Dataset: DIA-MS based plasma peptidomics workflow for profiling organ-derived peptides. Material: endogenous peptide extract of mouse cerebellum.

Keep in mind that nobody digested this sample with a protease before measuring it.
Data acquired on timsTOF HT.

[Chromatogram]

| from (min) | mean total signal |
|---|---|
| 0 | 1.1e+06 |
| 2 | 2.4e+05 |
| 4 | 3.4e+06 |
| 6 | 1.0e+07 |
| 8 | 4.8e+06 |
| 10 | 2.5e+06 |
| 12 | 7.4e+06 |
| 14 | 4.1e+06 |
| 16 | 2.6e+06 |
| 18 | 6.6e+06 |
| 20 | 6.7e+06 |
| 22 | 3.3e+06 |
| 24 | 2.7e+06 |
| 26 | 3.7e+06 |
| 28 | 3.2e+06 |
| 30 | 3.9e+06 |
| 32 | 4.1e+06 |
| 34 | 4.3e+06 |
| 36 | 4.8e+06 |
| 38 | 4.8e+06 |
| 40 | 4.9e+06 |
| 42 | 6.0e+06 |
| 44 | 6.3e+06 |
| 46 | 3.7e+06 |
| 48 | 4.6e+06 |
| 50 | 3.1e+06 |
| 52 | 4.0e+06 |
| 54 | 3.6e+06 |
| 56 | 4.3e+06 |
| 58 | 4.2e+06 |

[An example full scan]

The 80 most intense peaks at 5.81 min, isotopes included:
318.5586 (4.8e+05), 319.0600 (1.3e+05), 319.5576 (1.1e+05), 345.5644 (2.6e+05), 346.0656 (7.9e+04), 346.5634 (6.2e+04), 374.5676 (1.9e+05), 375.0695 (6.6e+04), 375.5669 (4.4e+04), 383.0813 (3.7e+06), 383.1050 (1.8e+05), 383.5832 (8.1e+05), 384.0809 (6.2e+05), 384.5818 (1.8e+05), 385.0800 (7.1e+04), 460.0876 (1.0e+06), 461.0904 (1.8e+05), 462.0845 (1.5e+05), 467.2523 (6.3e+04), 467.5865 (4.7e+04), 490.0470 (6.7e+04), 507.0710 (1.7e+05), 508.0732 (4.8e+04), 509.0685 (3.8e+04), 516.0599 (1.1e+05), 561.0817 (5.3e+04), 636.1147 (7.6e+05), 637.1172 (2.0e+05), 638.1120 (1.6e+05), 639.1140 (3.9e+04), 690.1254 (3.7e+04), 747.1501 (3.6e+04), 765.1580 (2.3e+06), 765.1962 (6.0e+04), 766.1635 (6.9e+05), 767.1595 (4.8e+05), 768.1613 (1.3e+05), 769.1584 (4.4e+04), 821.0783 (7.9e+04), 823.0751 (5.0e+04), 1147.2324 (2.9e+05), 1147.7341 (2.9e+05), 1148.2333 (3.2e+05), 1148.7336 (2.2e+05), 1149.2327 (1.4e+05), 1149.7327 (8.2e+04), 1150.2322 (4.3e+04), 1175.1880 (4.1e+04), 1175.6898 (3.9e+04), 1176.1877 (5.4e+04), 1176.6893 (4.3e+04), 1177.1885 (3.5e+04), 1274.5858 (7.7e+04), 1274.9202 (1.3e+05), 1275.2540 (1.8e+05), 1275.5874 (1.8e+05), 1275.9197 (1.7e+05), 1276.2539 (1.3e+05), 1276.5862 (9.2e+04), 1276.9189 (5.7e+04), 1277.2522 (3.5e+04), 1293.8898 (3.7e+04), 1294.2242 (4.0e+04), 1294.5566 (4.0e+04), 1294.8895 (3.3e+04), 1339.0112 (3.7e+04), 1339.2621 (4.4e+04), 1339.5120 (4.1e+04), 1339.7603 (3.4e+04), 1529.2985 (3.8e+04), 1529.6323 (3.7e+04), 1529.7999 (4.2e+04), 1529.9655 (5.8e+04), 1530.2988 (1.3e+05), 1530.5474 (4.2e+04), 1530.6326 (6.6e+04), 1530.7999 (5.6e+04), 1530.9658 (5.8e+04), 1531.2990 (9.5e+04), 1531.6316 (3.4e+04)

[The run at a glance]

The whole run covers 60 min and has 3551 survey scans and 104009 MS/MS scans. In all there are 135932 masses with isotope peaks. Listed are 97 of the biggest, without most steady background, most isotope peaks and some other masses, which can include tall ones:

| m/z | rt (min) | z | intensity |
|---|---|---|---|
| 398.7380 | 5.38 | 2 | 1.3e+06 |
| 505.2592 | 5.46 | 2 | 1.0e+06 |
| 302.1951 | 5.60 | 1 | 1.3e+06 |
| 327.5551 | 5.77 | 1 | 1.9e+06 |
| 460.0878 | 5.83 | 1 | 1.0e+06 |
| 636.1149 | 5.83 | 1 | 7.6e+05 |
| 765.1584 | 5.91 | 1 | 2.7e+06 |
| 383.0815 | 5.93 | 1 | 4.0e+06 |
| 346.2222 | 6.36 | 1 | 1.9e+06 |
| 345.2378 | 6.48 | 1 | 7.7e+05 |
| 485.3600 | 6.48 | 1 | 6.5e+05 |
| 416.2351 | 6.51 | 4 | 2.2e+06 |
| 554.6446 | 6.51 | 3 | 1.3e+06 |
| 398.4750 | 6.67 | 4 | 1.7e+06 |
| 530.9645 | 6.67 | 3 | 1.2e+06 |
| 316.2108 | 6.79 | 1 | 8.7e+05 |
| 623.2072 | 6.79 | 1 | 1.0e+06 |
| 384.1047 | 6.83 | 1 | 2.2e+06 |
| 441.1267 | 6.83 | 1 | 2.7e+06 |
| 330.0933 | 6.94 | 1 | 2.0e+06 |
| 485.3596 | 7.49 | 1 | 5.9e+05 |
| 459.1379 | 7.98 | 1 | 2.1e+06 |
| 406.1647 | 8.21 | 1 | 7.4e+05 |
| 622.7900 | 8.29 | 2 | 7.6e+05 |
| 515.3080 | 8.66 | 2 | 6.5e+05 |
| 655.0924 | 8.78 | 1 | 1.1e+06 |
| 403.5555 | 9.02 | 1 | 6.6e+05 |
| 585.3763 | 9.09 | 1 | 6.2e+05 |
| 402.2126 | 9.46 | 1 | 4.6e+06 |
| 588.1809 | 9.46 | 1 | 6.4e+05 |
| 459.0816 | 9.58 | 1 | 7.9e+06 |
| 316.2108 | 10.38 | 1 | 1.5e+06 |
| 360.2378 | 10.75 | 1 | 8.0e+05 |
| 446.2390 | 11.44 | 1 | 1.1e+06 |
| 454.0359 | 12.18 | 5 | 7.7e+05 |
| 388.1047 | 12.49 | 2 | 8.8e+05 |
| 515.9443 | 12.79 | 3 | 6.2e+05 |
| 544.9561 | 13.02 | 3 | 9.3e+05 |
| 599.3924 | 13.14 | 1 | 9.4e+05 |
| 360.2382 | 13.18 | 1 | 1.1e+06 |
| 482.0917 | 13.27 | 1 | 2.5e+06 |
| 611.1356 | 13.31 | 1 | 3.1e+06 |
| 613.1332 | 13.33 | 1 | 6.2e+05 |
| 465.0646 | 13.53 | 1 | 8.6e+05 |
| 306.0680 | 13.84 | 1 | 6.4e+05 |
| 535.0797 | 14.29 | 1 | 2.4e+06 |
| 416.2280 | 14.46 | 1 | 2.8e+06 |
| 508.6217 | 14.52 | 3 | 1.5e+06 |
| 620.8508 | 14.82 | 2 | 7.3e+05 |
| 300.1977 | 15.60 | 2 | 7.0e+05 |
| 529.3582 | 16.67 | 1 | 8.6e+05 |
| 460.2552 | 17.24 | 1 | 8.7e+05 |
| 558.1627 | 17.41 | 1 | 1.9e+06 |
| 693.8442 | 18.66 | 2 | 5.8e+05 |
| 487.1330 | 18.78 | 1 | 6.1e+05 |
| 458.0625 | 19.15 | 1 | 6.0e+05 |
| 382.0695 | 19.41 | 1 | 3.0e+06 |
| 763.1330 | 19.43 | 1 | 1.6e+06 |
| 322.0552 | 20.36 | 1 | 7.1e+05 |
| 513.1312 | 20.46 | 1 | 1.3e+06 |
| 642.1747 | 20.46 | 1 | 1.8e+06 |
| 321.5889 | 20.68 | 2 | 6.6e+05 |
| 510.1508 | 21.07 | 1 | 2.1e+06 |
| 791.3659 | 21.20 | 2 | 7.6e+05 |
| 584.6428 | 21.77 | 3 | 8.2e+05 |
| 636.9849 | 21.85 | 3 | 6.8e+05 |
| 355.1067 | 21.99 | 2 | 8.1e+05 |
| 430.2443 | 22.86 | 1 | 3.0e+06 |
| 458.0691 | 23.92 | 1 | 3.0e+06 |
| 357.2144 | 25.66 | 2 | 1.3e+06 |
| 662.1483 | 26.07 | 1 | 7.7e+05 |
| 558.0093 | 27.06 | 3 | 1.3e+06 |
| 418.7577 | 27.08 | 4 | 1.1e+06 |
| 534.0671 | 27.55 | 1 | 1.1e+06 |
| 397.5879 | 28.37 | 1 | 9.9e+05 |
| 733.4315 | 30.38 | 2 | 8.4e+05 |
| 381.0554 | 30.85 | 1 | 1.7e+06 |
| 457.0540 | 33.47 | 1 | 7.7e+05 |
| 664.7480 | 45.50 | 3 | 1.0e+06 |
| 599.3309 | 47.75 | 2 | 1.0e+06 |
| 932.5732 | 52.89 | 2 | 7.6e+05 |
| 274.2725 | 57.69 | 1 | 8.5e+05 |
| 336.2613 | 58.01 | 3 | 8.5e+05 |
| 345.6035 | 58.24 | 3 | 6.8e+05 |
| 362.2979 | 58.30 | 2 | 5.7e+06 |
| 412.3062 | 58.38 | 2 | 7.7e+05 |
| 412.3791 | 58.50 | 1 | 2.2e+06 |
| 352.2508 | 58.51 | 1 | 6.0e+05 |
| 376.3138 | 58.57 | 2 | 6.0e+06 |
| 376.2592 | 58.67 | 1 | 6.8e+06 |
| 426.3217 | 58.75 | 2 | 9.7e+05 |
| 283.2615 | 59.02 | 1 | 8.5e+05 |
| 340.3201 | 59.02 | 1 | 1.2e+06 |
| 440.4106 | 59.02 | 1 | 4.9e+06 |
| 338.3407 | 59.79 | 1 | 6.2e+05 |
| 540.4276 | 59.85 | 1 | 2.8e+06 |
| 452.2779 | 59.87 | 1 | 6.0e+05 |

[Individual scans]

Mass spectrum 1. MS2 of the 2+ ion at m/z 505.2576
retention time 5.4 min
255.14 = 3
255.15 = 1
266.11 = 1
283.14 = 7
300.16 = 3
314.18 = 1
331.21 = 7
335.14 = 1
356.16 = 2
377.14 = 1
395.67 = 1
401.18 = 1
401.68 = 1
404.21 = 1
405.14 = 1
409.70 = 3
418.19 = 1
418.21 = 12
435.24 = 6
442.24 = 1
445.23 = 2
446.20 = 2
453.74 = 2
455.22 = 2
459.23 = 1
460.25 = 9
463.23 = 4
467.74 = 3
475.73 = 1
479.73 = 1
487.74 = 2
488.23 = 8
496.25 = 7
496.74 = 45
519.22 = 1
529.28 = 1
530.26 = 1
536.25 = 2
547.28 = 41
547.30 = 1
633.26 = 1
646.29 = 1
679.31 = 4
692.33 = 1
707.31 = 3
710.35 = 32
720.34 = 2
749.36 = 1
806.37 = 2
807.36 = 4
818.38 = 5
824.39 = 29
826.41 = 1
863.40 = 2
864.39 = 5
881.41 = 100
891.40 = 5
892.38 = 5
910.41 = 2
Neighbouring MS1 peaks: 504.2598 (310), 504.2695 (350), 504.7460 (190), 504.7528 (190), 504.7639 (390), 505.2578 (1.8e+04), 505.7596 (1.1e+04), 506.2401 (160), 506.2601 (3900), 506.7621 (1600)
ID: KGNYSERVG, 99%
From: Histone H2A type 1-B (H2ac4, C0HKE1) (or a close relative)
Peak labels:
331.21,y3
460.25,y4
547.28,y5
710.35,y6
824.39,y7
881.41,y8
300.16,b3
463.23,b4
679.31,b6
418.21,b7++
467.74,b8++
314.18,y3-NH3
442.24,y4-H2O
529.28,y5-H2O
530.26,y5-NH3
692.33,y6-H2O
806.37,y7-H2O
807.36,y7-NH3
863.40,y8-H2O
864.39,y8-NH3
283.14,b3-NH3
446.20,b4-NH3
818.38,b7-NH3
409.70,b7-NH3++
459.23,b8-NH3++
435.24,a4
496.25,prec-H2O++
496.74,prec-NH3++
335.14,int(GNY)
536.25,int(YSER)

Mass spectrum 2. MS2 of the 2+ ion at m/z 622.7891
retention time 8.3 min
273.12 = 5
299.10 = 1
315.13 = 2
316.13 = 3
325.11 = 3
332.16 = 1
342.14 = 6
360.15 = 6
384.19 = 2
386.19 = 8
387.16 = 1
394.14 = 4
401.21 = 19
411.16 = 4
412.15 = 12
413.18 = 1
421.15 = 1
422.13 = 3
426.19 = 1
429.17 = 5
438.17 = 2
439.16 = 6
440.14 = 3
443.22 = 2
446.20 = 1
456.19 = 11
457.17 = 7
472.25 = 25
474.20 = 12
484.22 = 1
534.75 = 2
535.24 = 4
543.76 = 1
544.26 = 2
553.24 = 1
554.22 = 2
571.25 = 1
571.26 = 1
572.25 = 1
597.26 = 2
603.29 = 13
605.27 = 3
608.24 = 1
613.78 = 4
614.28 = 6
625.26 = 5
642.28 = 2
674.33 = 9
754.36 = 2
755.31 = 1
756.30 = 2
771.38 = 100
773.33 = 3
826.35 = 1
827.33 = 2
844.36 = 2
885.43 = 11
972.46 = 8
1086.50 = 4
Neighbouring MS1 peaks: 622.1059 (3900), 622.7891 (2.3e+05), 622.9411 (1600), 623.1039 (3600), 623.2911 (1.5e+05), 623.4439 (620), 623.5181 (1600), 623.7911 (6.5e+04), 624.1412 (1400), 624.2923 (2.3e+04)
ID: SANSNPAMAPRE, 99%
From: Somatostatin (Sst, P60041)
Peak labels:
401.21,y3
472.25,y4
603.29,y5
674.33,y6
771.38,y7
386.19,y7++
885.43,y8
443.22,y8++
972.46,y9
1086.50,y10
543.76,y10++
273.12,b3
360.15,b4
474.20,b5
571.25,b6
642.28,b7
773.33,b8
844.36,b9
384.19,y3-NH3
754.36,y7-NH3
534.75,y10-H2O++
535.24,y10-NH3++
342.14,b4-H2O
456.19,b5-H2O
457.17,b5-NH3
553.24,b6-H2O
554.22,b6-NH3
625.26,b7-NH3
755.31,b8-H2O
756.30,b8-NH3
826.35,b9-H2O
827.33,b9-NH3
332.16,a4
446.20,a5
613.78,prec-H2O++
614.28,prec-NH3++
316.13,int(NSN)
387.16,int(ANSN)
413.18,int(NSNP)

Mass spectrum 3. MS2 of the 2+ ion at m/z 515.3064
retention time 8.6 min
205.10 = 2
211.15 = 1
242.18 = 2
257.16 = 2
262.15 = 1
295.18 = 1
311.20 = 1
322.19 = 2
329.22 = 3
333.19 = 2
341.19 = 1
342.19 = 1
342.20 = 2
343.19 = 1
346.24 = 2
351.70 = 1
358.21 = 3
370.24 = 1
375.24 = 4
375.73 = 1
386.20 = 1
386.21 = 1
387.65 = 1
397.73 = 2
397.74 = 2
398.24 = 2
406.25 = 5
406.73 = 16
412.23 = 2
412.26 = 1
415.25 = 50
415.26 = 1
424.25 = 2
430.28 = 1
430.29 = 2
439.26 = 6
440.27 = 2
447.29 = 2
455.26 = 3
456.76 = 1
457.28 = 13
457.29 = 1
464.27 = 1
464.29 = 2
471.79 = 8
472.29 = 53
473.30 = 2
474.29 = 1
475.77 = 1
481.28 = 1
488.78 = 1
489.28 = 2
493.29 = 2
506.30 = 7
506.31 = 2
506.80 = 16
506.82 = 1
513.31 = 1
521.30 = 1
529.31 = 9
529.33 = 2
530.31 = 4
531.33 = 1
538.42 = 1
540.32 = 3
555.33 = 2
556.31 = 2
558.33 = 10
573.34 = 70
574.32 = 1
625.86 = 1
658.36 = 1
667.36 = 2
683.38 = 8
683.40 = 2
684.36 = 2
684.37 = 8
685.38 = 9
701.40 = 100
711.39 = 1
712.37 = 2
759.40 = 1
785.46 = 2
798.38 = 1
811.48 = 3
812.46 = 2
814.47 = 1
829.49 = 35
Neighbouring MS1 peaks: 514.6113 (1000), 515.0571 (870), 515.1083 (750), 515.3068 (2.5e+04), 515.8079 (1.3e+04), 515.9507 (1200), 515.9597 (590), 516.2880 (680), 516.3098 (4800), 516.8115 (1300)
ID: SLKQTPLSR, 99%
From: Clathrin light chain B (Cltb, Q6IRU5)
Peak labels:
375.24,y3
472.29,y4
573.34,y5
701.40,y6
829.49,y7
415.25,y7++
471.79,y8++
329.22,b3
457.28,b4
558.33,b5
358.21,y3-NH3
455.26,y4-NH3
555.33,y5-H2O
556.31,y5-NH3
683.38,y6-H2O
684.37,y6-NH3
342.19,y6-H2O++
811.48,y7-H2O
812.46,y7-NH3
406.25,y7-H2O++
406.73,y7-NH3++
439.26,b4-H2O
540.32,b5-H2O
375.73,b7-H2O++
506.30,prec-H2O++
506.80,prec-NH3++
211.15,int(PL)
257.16,int(KQ)

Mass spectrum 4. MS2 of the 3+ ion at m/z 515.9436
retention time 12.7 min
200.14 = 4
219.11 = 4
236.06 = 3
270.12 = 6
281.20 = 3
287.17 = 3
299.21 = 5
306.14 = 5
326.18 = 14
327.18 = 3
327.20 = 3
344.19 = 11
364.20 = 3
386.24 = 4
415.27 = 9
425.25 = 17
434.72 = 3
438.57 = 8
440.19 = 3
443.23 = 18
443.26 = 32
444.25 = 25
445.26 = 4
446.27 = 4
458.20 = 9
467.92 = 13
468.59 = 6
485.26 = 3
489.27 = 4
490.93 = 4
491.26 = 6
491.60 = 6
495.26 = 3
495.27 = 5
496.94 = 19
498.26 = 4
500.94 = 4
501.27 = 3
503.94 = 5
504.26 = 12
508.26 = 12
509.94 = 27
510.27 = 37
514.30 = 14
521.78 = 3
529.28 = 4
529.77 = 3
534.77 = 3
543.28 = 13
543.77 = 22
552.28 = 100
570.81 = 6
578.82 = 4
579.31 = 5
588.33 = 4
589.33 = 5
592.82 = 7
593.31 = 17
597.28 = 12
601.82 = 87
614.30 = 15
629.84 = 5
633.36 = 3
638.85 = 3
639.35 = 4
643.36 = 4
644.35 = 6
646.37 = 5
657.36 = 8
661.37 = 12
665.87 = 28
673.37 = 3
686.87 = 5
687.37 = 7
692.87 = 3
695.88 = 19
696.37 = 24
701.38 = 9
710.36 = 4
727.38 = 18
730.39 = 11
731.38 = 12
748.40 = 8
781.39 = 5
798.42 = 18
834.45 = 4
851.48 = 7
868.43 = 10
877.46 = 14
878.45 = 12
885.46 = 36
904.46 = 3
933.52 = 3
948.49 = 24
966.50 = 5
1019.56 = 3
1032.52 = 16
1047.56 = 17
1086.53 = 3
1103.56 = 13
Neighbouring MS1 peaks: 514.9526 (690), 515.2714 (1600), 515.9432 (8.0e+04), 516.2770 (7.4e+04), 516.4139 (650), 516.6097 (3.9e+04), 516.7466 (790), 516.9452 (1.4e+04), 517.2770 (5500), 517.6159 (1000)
ID: GSAKVAFSAIRSTNH, 99%
From: Cerebellin-1 (Cbln1, Q9R171)
Peak labels:
270.12,y2
458.20,y4
614.30,y5
727.38,y6
364.20,y6++
798.42,y7
885.46,y8
443.23,y8++
1032.52,y9
1103.56,y10
552.28,y10++
601.82,y11++
665.87,y12++
444.25,y12+++
701.38,y13++
467.92,y13+++
496.94,y14+++
344.19,b4
443.26,b5
514.30,b6
661.37,b7
748.40,b8
588.33,b12++
638.85,b13++
695.88,b14++
440.19,y4-H2O
597.28,y5-NH3
710.36,y6-NH3
781.39,y7-NH3
868.43,y8-NH3
434.72,y8-NH3++
508.26,y9-NH3++
1086.53,y10-NH3
543.28,y10-H2O++
543.77,y10-NH3++
592.82,y11-H2O++
593.31,y11-NH3++
657.36,y12-NH3++
692.87,y13-NH3++
326.18,b4-H2O
425.25,b5-H2O
643.36,b7-H2O
730.39,b8-H2O
731.38,b8-NH3
629.84,b13-H2O++
686.87,b14-H2O++
415.27,a5
509.94,prec-H2O+++
510.27,prec-NH3+++
287.17,int(SAK)
299.21,int(AKV)
306.14,int(AFS)
386.24,int(SAKV)
446.27,int(KVAF)
639.35,b13++ isotope
687.37,b14-H2O++ isotope
696.37,b14++ isotope

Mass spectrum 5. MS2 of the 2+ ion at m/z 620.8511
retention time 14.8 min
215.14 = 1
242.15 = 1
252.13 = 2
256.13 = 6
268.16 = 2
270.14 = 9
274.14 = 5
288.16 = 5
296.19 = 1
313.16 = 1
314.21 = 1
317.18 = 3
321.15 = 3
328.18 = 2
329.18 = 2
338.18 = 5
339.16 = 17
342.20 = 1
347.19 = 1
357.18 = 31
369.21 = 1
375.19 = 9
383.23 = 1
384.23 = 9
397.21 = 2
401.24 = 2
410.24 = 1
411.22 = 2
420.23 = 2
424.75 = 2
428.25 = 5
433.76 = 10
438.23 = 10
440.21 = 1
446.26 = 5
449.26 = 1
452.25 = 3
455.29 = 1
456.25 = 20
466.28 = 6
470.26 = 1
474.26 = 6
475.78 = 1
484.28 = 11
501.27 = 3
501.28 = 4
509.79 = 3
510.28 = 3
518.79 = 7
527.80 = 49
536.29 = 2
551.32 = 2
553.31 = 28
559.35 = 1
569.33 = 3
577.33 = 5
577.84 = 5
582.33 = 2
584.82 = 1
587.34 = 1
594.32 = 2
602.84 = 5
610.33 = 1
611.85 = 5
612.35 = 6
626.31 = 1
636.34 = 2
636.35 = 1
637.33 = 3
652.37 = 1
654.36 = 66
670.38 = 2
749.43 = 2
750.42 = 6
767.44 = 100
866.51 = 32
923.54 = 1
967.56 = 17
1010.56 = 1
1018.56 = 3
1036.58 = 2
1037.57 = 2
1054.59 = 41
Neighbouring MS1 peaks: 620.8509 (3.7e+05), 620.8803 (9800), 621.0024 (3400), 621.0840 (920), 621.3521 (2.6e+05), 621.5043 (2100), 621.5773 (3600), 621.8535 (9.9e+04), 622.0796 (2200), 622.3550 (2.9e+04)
ID: SVSTVLTSKYR, 99%
From: Hemoglobin subunit alpha (Hba, P01942) (or a close relative)
Peak labels:
338.18,y2
466.28,y3
553.31,y4
654.36,y5
767.44,y6
384.23,y6++
866.51,y7
433.76,y7++
967.56,y8
484.28,y8++
1054.59,y9
527.80,y9++
577.33,y10++
274.14,b3
375.19,b4
474.26,b5
587.34,b6
321.15,y2-NH3
449.26,y3-NH3
536.29,y4-NH3
636.34,y5-H2O
637.33,y5-NH3
749.43,y6-H2O
750.42,y6-NH3
424.75,y7-H2O++
1036.58,y9-H2O
1037.57,y9-NH3
518.79,y9-H2O++
256.13,b3-H2O
357.18,b4-H2O
456.25,b5-H2O
569.33,b6-H2O
670.38,b7-H2O
347.19,a4
446.26,a5
559.35,a6
611.85,prec-H2O++
215.14,int(LT)
270.14,int(VST-H2O)
288.16,int(VST)
314.21,int(TVL)
317.18,int(TSK)
401.24,int(STVL)
577.84,y10++ isotope
612.35,prec-H2O++ isotope

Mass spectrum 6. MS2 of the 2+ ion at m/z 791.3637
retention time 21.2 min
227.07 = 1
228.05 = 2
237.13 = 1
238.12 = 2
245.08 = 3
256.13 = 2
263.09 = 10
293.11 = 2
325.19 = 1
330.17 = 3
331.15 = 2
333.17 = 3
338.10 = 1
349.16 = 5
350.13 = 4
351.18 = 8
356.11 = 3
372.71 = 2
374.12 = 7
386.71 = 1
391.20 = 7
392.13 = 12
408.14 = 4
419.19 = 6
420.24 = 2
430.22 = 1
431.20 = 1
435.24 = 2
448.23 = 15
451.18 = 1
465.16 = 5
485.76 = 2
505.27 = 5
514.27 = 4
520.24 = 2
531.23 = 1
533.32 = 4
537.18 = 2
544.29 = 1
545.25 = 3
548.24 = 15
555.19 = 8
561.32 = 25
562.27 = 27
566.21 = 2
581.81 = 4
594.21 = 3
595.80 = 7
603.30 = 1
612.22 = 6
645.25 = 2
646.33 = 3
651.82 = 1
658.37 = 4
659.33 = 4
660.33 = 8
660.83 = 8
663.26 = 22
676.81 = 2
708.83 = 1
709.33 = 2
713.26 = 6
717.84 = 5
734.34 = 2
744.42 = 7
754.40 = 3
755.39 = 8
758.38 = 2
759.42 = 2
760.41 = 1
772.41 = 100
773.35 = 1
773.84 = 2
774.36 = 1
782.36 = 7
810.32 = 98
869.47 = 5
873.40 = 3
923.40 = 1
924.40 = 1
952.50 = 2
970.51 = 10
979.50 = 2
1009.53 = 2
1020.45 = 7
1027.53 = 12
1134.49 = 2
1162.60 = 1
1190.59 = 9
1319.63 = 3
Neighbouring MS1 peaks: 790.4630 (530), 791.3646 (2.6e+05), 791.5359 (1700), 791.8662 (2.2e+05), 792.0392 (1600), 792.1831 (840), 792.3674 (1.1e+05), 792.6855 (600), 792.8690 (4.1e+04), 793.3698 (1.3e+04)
ID: NPHVNPLPTGYEDE, 99%
From: Cytochrome c oxidase subunit 6A1, mitochondrial (Cox6a1, P43024)
Peak labels:
263.09,y2
392.13,y3
555.19,y4
612.22,y5
713.26,y6
810.32,y7
923.40,y8
1020.45,y9
1134.49,y10
734.34,y13++
349.16,b3
448.23,b4
562.27,b5
659.33,b6
772.41,b7
386.71,b7++
869.47,b8
435.24,b8++
970.51,b9
485.76,b9++
1027.53,b10
514.27,b10++
1190.59,b11
595.80,b11++
1319.63,b12
660.33,b12++
717.84,b13++
245.08,y2-H2O
374.12,y3-H2O
537.18,y4-H2O
594.21,y5-H2O
676.81,y12-H2O++
331.15,b3-H2O
430.22,b4-H2O
431.20,b4-NH3
545.25,b5-NH3
754.40,b7-H2O
755.39,b7-NH3
952.50,b9-H2O
1009.53,b10-H2O
505.27,b10-H2O++
651.82,b12-NH3++
708.83,b13-H2O++
709.33,b13-NH3++
420.24,a4
744.42,a7
1162.60,a11
782.36,prec-H2O++
237.13,int(HV)
238.12,int(PTG-H2O)
256.13,int(PTG)
293.11,int(YE)
325.19,int(NPL)
350.13,int(GYE)
351.18,int(HVN)
408.14,int(YED)
419.19,int(PTGY)
451.18,int(TGYE)
465.16,int(GYED)
548.24,int(PTGYE)
658.37,int(PHVNPL)
663.26,int(PTGYED)
660.83,b12++ isotope
924.40,y8 isotope

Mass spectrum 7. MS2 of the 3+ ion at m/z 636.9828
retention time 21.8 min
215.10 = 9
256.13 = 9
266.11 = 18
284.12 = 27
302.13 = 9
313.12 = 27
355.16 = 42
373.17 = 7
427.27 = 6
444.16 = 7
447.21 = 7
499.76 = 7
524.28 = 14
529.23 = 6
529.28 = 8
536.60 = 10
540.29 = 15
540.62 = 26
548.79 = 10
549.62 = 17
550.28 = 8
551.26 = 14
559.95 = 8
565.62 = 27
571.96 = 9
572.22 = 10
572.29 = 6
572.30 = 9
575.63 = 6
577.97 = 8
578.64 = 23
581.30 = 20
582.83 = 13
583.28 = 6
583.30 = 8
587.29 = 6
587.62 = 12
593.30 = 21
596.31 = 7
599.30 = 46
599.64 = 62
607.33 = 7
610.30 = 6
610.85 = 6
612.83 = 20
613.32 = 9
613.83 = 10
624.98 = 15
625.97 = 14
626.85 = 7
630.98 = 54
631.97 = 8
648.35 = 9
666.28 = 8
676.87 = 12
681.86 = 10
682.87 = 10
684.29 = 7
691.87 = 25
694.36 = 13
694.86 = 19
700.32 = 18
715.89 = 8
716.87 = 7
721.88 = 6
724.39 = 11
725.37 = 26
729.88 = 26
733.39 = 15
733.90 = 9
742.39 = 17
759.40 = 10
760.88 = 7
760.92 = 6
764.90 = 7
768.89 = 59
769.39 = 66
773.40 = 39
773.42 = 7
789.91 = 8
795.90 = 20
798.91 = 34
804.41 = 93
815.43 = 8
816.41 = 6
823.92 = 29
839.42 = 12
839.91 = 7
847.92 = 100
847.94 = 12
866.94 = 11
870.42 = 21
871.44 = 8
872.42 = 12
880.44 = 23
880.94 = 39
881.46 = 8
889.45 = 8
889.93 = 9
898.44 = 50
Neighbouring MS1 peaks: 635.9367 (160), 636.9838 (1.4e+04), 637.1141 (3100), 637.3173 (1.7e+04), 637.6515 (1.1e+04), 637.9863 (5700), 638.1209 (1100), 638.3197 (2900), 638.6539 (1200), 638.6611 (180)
ID: (ac)-ATSASSHLNKGIKQMYM, 99%
From: Glutamine synthetase (Glul, P15105)
Peak labels:
313.12,y2
444.16,y3
572.22,y4
700.32,y5
870.42,y7
499.76,y8++
613.32,y10++
681.86,y11++
725.37,y12++
768.89,y13++
804.41,y14++
536.60,y14+++
847.92,y15++
565.62,y15+++
898.44,y16++
599.30,y16+++
215.10,b2
302.13,b3
373.17,b4
684.29,b7
733.39,b14++
798.91,b15++
880.44,b16++
795.90,y14-NH3++
839.42,y15-NH3++
889.45,y16-H2O++
889.93,y16-NH3++
284.12,b3-H2O
355.16,b4-H2O
529.23,b6-H2O
666.28,b7-H2O
447.21,b9-H2O++
596.31,b12-H2O++
724.39,b14-H2O++
789.91,b15-H2O++
871.44,b16-H2O++
630.98,prec-H2O+++
427.27,int(GIKQ)
551.26,int(KQMY)
599.64,y16+++ isotope
613.83,y10++ isotope
769.39,y13++ isotope
880.94,b16++ isotope

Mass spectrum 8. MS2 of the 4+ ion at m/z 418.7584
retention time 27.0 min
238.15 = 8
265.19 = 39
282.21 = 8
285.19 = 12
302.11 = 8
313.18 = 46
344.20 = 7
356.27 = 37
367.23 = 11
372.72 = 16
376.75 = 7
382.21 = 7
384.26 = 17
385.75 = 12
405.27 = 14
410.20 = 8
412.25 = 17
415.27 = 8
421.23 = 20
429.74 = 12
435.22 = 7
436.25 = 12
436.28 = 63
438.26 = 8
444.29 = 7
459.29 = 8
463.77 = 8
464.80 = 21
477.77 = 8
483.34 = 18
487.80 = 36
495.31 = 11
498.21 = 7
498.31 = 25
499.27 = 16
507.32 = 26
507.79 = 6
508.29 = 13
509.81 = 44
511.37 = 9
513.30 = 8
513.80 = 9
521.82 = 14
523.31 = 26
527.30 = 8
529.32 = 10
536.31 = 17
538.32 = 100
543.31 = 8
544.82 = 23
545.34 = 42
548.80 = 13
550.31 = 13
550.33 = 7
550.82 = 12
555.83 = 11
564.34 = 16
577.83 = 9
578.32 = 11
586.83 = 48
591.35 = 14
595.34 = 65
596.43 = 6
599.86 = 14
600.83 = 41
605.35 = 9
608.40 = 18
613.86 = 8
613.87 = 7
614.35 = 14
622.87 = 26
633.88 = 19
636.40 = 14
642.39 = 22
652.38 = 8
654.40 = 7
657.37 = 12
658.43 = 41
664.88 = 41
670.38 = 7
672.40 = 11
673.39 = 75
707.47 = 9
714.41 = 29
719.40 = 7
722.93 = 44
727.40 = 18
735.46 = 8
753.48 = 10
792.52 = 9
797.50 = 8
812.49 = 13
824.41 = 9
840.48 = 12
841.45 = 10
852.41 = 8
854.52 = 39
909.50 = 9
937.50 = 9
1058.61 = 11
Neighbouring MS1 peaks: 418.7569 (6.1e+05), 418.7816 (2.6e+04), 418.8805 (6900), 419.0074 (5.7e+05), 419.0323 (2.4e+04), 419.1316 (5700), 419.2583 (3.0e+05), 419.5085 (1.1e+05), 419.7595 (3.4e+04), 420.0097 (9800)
ID: VKVGVNGFGRIGRLVT, 99%
From: Glyceraldehyde-3-phosphate dehydrogenase (Gapdh, P16858)
Peak labels:
545.34,y5
658.43,y6
436.28,y8++
509.81,y9++
538.32,y10++
595.34,y11++
673.39,y13++
722.93,y14++
384.26,b4
483.34,b5
654.40,b7
429.74,b9++
564.34,b11++
797.50,y7-NH3
854.52,y8-NH3
1058.61,y10-NH3
529.32,y10-H2O++
586.83,y11-NH3++
664.88,y13-NH3++
714.41,y14-NH3++
367.23,b4-NH3
840.48,b9-H2O
841.45,b9-NH3
421.23,b9-NH3++
555.83,b11-NH3++
356.27,a4
285.19,int(KVG)

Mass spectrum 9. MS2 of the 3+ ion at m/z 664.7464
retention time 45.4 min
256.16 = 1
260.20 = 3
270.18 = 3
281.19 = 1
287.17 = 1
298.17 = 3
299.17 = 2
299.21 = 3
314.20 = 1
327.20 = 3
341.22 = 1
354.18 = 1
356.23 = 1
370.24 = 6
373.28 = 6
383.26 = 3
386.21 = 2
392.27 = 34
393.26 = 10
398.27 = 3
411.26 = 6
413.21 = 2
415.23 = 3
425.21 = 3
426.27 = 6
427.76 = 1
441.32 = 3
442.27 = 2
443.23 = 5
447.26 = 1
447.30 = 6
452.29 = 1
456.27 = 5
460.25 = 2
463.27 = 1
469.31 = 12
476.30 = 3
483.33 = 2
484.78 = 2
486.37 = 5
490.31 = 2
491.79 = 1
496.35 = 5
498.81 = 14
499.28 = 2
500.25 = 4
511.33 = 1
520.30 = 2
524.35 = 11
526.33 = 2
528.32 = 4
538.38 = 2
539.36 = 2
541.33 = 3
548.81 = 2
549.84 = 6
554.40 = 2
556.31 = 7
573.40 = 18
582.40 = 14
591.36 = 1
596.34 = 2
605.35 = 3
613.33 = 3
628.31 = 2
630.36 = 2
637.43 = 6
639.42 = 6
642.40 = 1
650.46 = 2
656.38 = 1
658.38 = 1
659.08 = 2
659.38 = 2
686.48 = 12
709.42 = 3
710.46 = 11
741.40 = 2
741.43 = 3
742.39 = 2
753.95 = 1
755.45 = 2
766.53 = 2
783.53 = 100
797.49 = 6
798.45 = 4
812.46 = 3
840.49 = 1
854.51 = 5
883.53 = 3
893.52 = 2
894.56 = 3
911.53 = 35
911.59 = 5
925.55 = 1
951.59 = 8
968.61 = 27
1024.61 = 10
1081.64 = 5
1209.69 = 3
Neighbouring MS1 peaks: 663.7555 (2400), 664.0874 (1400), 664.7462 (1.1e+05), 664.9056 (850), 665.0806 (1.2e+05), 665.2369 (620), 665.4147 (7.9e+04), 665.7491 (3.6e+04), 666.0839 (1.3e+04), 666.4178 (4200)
ID: AKVAVLGASGGIGQPLSLLLK, 99%
From: Malate dehydrogenase, mitochondrial (Mdh2, P08249)
Peak labels:
260.20,y2
373.28,y3
486.37,y4
573.40,y5
686.48,y6
783.53,y7
392.27,y7++
911.59,y8
968.61,y9
299.21,b3
370.24,b4
469.31,b5
582.40,b6
639.42,b7
710.46,b8
797.49,b9
854.51,b10
427.76,b10++
911.53,b11
456.27,b11++
1024.61,b12
1081.64,b13
541.33,b13++
1209.69,b14
605.35,b14++
383.26,y7-H2O++
894.56,y8-NH3
447.30,y8-H2O++
951.59,y9-NH3
476.30,y9-NH3++
753.95,y16-NH3++
281.19,b3-H2O
452.29,b5-NH3
893.52,b11-H2O
447.26,b11-H2O++
596.34,b14-H2O++
441.32,a5
554.40,a6
883.53,a11
659.08,prec-NH3+++
270.18,int(VAV)
298.17,int(PLS)
299.17,int(IGQ)
341.22,int(AVLG)
398.27,int(KVAV)
411.26,int(PLSL)
524.35,int(PLSLL)
637.43,int(PLSLLL)

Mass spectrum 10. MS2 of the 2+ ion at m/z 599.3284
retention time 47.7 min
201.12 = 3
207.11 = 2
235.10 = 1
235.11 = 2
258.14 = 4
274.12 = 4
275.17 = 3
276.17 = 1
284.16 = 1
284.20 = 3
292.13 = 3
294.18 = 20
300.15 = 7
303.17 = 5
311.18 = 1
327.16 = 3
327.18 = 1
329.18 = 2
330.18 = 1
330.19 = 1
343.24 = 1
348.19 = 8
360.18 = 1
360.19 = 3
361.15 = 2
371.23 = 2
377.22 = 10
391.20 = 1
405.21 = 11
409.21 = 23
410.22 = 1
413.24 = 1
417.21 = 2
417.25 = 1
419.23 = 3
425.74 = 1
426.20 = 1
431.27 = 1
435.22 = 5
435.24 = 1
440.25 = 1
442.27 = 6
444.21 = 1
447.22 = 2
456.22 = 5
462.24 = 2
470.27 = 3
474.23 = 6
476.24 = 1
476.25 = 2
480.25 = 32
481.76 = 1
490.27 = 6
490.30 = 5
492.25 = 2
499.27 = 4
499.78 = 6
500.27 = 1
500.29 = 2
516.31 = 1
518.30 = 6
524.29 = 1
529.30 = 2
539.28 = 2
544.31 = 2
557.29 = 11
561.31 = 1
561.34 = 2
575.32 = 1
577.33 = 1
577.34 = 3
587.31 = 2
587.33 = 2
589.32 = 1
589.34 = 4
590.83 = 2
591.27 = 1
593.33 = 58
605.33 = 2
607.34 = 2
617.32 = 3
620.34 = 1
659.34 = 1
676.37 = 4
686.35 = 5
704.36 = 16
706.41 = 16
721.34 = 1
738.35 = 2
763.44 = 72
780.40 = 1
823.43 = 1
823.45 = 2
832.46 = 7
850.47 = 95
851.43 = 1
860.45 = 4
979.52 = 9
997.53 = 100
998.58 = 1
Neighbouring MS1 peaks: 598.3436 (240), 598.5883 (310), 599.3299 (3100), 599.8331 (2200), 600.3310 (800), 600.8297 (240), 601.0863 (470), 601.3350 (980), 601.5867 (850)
ID: SIFSGILADFK, 99%
From: 4-aminobutyrate aminotransferase, mitochondrial (Abat, P61922)
Peak labels:
294.18,y2
409.21,y3
480.25,y4
593.33,y5
706.41,y6
763.44,y7
850.47,y8
425.74,y8++
997.53,y9
499.27,y9++
201.12,b2
348.19,b3
435.22,b4
492.25,b5
605.33,b6
276.17,y2-H2O
391.20,y3-H2O
462.24,y4-H2O
575.32,y5-H2O
832.46,y8-H2O
979.52,y9-H2O
490.27,y9-H2O++
330.18,b3-H2O
417.21,b4-H2O
474.23,b5-H2O
587.31,b6-H2O
577.34,a6
235.11,int(FS)
258.14,int(SGI)
274.12,int(FSG-H2O)
284.20,int(GIL)
292.13,int(FSG)
300.15,int(LAD)
371.23,int(SGIL)
405.21,int(IFSG)
413.24,int(ILAD)
447.22,int(LADF)

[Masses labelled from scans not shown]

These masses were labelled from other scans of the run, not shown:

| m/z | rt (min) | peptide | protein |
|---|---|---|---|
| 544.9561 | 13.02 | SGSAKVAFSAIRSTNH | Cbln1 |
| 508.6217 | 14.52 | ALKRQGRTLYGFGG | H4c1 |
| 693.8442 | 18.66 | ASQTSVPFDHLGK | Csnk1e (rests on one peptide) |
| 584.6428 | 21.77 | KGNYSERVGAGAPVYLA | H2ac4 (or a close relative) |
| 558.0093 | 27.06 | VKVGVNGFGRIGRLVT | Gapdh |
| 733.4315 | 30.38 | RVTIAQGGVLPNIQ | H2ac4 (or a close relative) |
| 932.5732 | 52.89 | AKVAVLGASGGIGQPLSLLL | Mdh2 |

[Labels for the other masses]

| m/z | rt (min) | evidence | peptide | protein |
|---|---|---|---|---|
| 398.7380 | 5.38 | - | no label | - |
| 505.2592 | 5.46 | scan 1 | KGNYSERVG | H2ac4 (or a close relative) |
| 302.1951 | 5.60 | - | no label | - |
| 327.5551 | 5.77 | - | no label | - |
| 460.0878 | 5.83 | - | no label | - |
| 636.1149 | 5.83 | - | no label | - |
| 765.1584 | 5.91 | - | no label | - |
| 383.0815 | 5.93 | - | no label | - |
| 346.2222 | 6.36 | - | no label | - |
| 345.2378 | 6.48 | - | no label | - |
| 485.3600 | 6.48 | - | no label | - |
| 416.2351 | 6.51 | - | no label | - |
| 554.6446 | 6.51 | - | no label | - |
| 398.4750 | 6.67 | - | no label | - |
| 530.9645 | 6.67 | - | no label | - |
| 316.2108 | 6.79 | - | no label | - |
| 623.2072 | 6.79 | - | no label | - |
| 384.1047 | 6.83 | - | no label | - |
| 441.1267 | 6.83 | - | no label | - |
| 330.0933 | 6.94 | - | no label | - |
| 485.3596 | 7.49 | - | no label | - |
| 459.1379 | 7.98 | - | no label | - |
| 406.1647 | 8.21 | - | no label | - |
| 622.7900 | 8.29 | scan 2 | SANSNPAMAPRE | Sst |
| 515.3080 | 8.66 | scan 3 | SLKQTPLSR | Cltb |
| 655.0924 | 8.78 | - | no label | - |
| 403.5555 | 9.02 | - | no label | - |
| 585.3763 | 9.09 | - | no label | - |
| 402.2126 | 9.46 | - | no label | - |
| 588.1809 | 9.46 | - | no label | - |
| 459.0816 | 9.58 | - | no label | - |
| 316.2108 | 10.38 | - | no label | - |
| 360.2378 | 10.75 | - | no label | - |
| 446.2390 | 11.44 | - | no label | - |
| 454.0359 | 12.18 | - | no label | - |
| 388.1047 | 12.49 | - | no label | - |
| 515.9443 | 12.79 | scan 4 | GSAKVAFSAIRSTNH | Cbln1 |
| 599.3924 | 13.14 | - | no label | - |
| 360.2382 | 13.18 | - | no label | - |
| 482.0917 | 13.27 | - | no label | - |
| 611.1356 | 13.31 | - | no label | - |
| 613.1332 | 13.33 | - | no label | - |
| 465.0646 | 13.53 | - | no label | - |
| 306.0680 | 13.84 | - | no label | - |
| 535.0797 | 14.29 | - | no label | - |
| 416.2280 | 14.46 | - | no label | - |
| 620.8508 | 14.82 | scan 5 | SVSTVLTSKYR | Hba (or a close relative) |
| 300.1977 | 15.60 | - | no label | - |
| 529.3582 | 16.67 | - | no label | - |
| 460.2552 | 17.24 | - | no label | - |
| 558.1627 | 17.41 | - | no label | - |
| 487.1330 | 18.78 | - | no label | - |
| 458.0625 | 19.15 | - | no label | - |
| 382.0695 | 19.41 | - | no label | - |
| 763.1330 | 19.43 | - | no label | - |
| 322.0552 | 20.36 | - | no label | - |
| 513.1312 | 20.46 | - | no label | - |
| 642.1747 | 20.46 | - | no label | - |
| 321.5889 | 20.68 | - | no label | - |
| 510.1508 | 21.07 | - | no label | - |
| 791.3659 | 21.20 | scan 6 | NPHVNPLPTGYEDE | Cox6a1 |
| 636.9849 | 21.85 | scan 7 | (ac)-ATSASSHLNKGIKQMYM | Glul |
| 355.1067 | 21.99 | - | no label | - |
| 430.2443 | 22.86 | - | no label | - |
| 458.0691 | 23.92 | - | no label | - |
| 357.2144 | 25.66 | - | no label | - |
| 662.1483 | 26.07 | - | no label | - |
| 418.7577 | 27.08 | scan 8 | VKVGVNGFGRIGRLVT | Gapdh |
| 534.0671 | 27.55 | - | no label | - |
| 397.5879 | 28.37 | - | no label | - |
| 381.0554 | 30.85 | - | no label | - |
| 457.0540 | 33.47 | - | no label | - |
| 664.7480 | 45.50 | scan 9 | AKVAVLGASGGIGQPLSLLLK | Mdh2 |
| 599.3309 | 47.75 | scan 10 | SIFSGILADFK | Abat |
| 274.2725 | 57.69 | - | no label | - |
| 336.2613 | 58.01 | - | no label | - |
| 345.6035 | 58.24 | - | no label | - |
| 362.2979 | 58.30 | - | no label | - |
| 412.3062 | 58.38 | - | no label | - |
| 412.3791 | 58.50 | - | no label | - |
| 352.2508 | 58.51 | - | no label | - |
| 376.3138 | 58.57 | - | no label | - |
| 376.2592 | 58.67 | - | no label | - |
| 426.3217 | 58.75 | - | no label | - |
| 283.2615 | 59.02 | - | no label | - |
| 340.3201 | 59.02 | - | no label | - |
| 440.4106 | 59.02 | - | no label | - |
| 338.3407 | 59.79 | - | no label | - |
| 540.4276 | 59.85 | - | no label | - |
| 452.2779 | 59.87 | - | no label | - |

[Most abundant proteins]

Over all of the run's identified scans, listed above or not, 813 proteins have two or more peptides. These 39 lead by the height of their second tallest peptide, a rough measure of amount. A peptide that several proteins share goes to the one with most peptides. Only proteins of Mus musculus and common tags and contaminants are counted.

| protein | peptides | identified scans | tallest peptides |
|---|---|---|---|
| Histone H2A type 1-B (H2ac4, C0HKE1) (or a close relative) | 32 | 128 | 1.0e+06 8.4e+05 8.2e+05 |
| Malate dehydrogenase, mitochondrial (Mdh2, P08249) | 17 | 55 | 1.0e+06 7.6e+05 3.3e+04 |
| Cerebellin-1 (Cbln1, Q9R171) | 16 | 58 | 9.3e+05 6.2e+05 4.8e+05 |
| Histone H2A type 2-A (Hist2h2aa1, Q6GSS7) (or a close relative) | 13 | 57 | 5.7e+05 4.8e+05 1.5e+05 |
| Proenkephalin-A (Penk, P22005) | 38 | 100 | 3.5e+05 3.3e+05 2.3e+05 |
| Secretogranin-1 (Chgb, P16014) | 146 | 304 | 4.9e+05 2.9e+05 1.6e+05 |
| ProSAAS (Pcsk1n, Q9QXV0) | 70 | 163 | 5.5e+05 2.8e+05 1.5e+05 |
| Hemoglobin subunit alpha (Hba, P01942) | 46 | 99 | 7.3e+05 2.4e+05 2.2e+05 |
| Beta-globin (Hbb-bs, A8DUK4) | 29 | 56 | 2.6e+05 2.3e+05 8.5e+04 |
| Histone H4 (H4c1, P62806) | 19 | 42 | 1.5e+06 2.0e+05 1.8e+05 |
| Cytochrome b-c1 complex subunit 9 (Uqcr10, Q8R1I1) | 5 | 24 | 2.3e+05 2.0e+05 1.4e+05 |
| Glyceraldehyde-3-phosphate dehydrogenase (Gapdh, P16858) | 30 | 69 | 1.3e+06 1.9e+05 1.1e+05 |
| Secretogranin-2 (Scg2, Q03517) | 68 | 129 | 2.5e+05 1.8e+05 1.1e+05 |
| Cytochrome c oxidase subunit 6C (Cox6c, Q9CPQ1) | 5 | 19 | 2.4e+05 1.8e+05 5000 |
| Clathrin light chain B (Cltb, Q6IRU5) | 3 | 17 | 6.5e+05 1.6e+05 1.7e+04 |
| ATP synthase peripheral stalk subunit OSCP, mitochondrial (Atp5po, Q9DB20) | 16 | 52 | 2.8e+05 1.4e+05 2.7e+04 |
| Cytochrome c1, heme protein, mitochondrial (Cyc1, Q9D0M3) | 4 | 21 | 2.9e+05 1.4e+05 2.9e+04 |
| Cerebellin-3 (Cbln3, Q9JHG0) | 6 | 13 | 2.0e+05 1.4e+05 4400 |
| Pyruvate kinase PKM (Pkm, P52480) | 16 | 29 | 3.9e+05 1.3e+05 1.3e+05 |
| Cytochrome c oxidase subunit 7A2, mitochondrial (Cox7a2, P48771) | 8 | 25 | 1.7e+05 1.3e+05 1.2e+05 |
| 2',3'-cyclic-nucleotide 3'-phosphodiesterase (Cnp, P16330) | 28 | 68 | 2.2e+05 1.2e+05 1.1e+05 |
| Cytochrome c oxidase subunit 7C, mitochondrial (Cox7c, P17665) | 13 | 48 | 1.2e+05 1.2e+05 7.2e+04 |
| Vimentin (Vim, P20152) | 20 | 38 | 3.8e+05 1.2e+05 1.0e+05 |
| V-type proton ATPase subunit G 2 (Atp6v1g2, Q9WTT4) | 9 | 19 | 1.2e+05 1.1e+05 1.6e+04 |
| Glucose-6-phosphate isomerase (Gpi, P06745) | 9 | 14 | 4.4e+05 1.1e+05 3.9e+04 |
| Transcription elongation factor A protein-like 3 (Tceal3, Q8R0A5) | 9 | 19 | 2.6e+05 9.6e+04 3.2e+04 |
| Cytochrome c oxidase subunit 6A1, mitochondrial (Cox6a1, P43024) | 16 | 32 | 7.6e+05 9.4e+04 3.2e+04 |
| Synapsin-1 (Syn1, O88935) | 9 | 14 | 2.6e+05 9.4e+04 5600 |
| Histone H2A.J (H2aj, Q8R1M2) | 2 | 11 | 2.8e+05 9.2e+04 |
| Chromogranin-A (Chga, P26339) | 23 | 59 | 1.5e+05 9.0e+04 8.7e+04 |
| Large ribosomal subunit protein eL6 (Rpl6, P47911) | 4 | 33 | 3.3e+05 8.9e+04 6.2e+04 |
| Corticoliberin (Crh, Q8CIT0) | 16 | 31 | 1.1e+05 8.8e+04 5.6e+04 |
| Myelin basic protein (Mbp, P04370) | 37 | 105 | 2.7e+05 8.2e+04 6.0e+04 |
| ATP synthase F(1) complex subunit alpha, mitochondrial (Atp5f1a, Q03265) | 14 | 34 | 2.4e+05 8.2e+04 3.3e+04 |
| Protachykinin-1 (Tac1, P41539) | 13 | 32 | 9.6e+04 7.7e+04 6.0e+04 |
| ATP synthase peripheral stalk subunit F6, mitochondrial (Atp5pf, P97450) | 22 | 57 | 8.6e+04 7.6e+04 7.1e+04 |
| ATP synthase peripheral stalk subunit b, mitochondrial (Atp5pb, Q9CQQ7) | 3 | 8 | 2.9e+05 7.4e+04 1.6e+04 |
| Somatostatin (Sst, P60041) | 14 | 32 | 7.6e+05 7.3e+04 2.5e+04 |
| Large ribosomal subunit protein P2 (Rplp2, P99027) | 2 | 4 | 7.1e+04 6.7e+04 |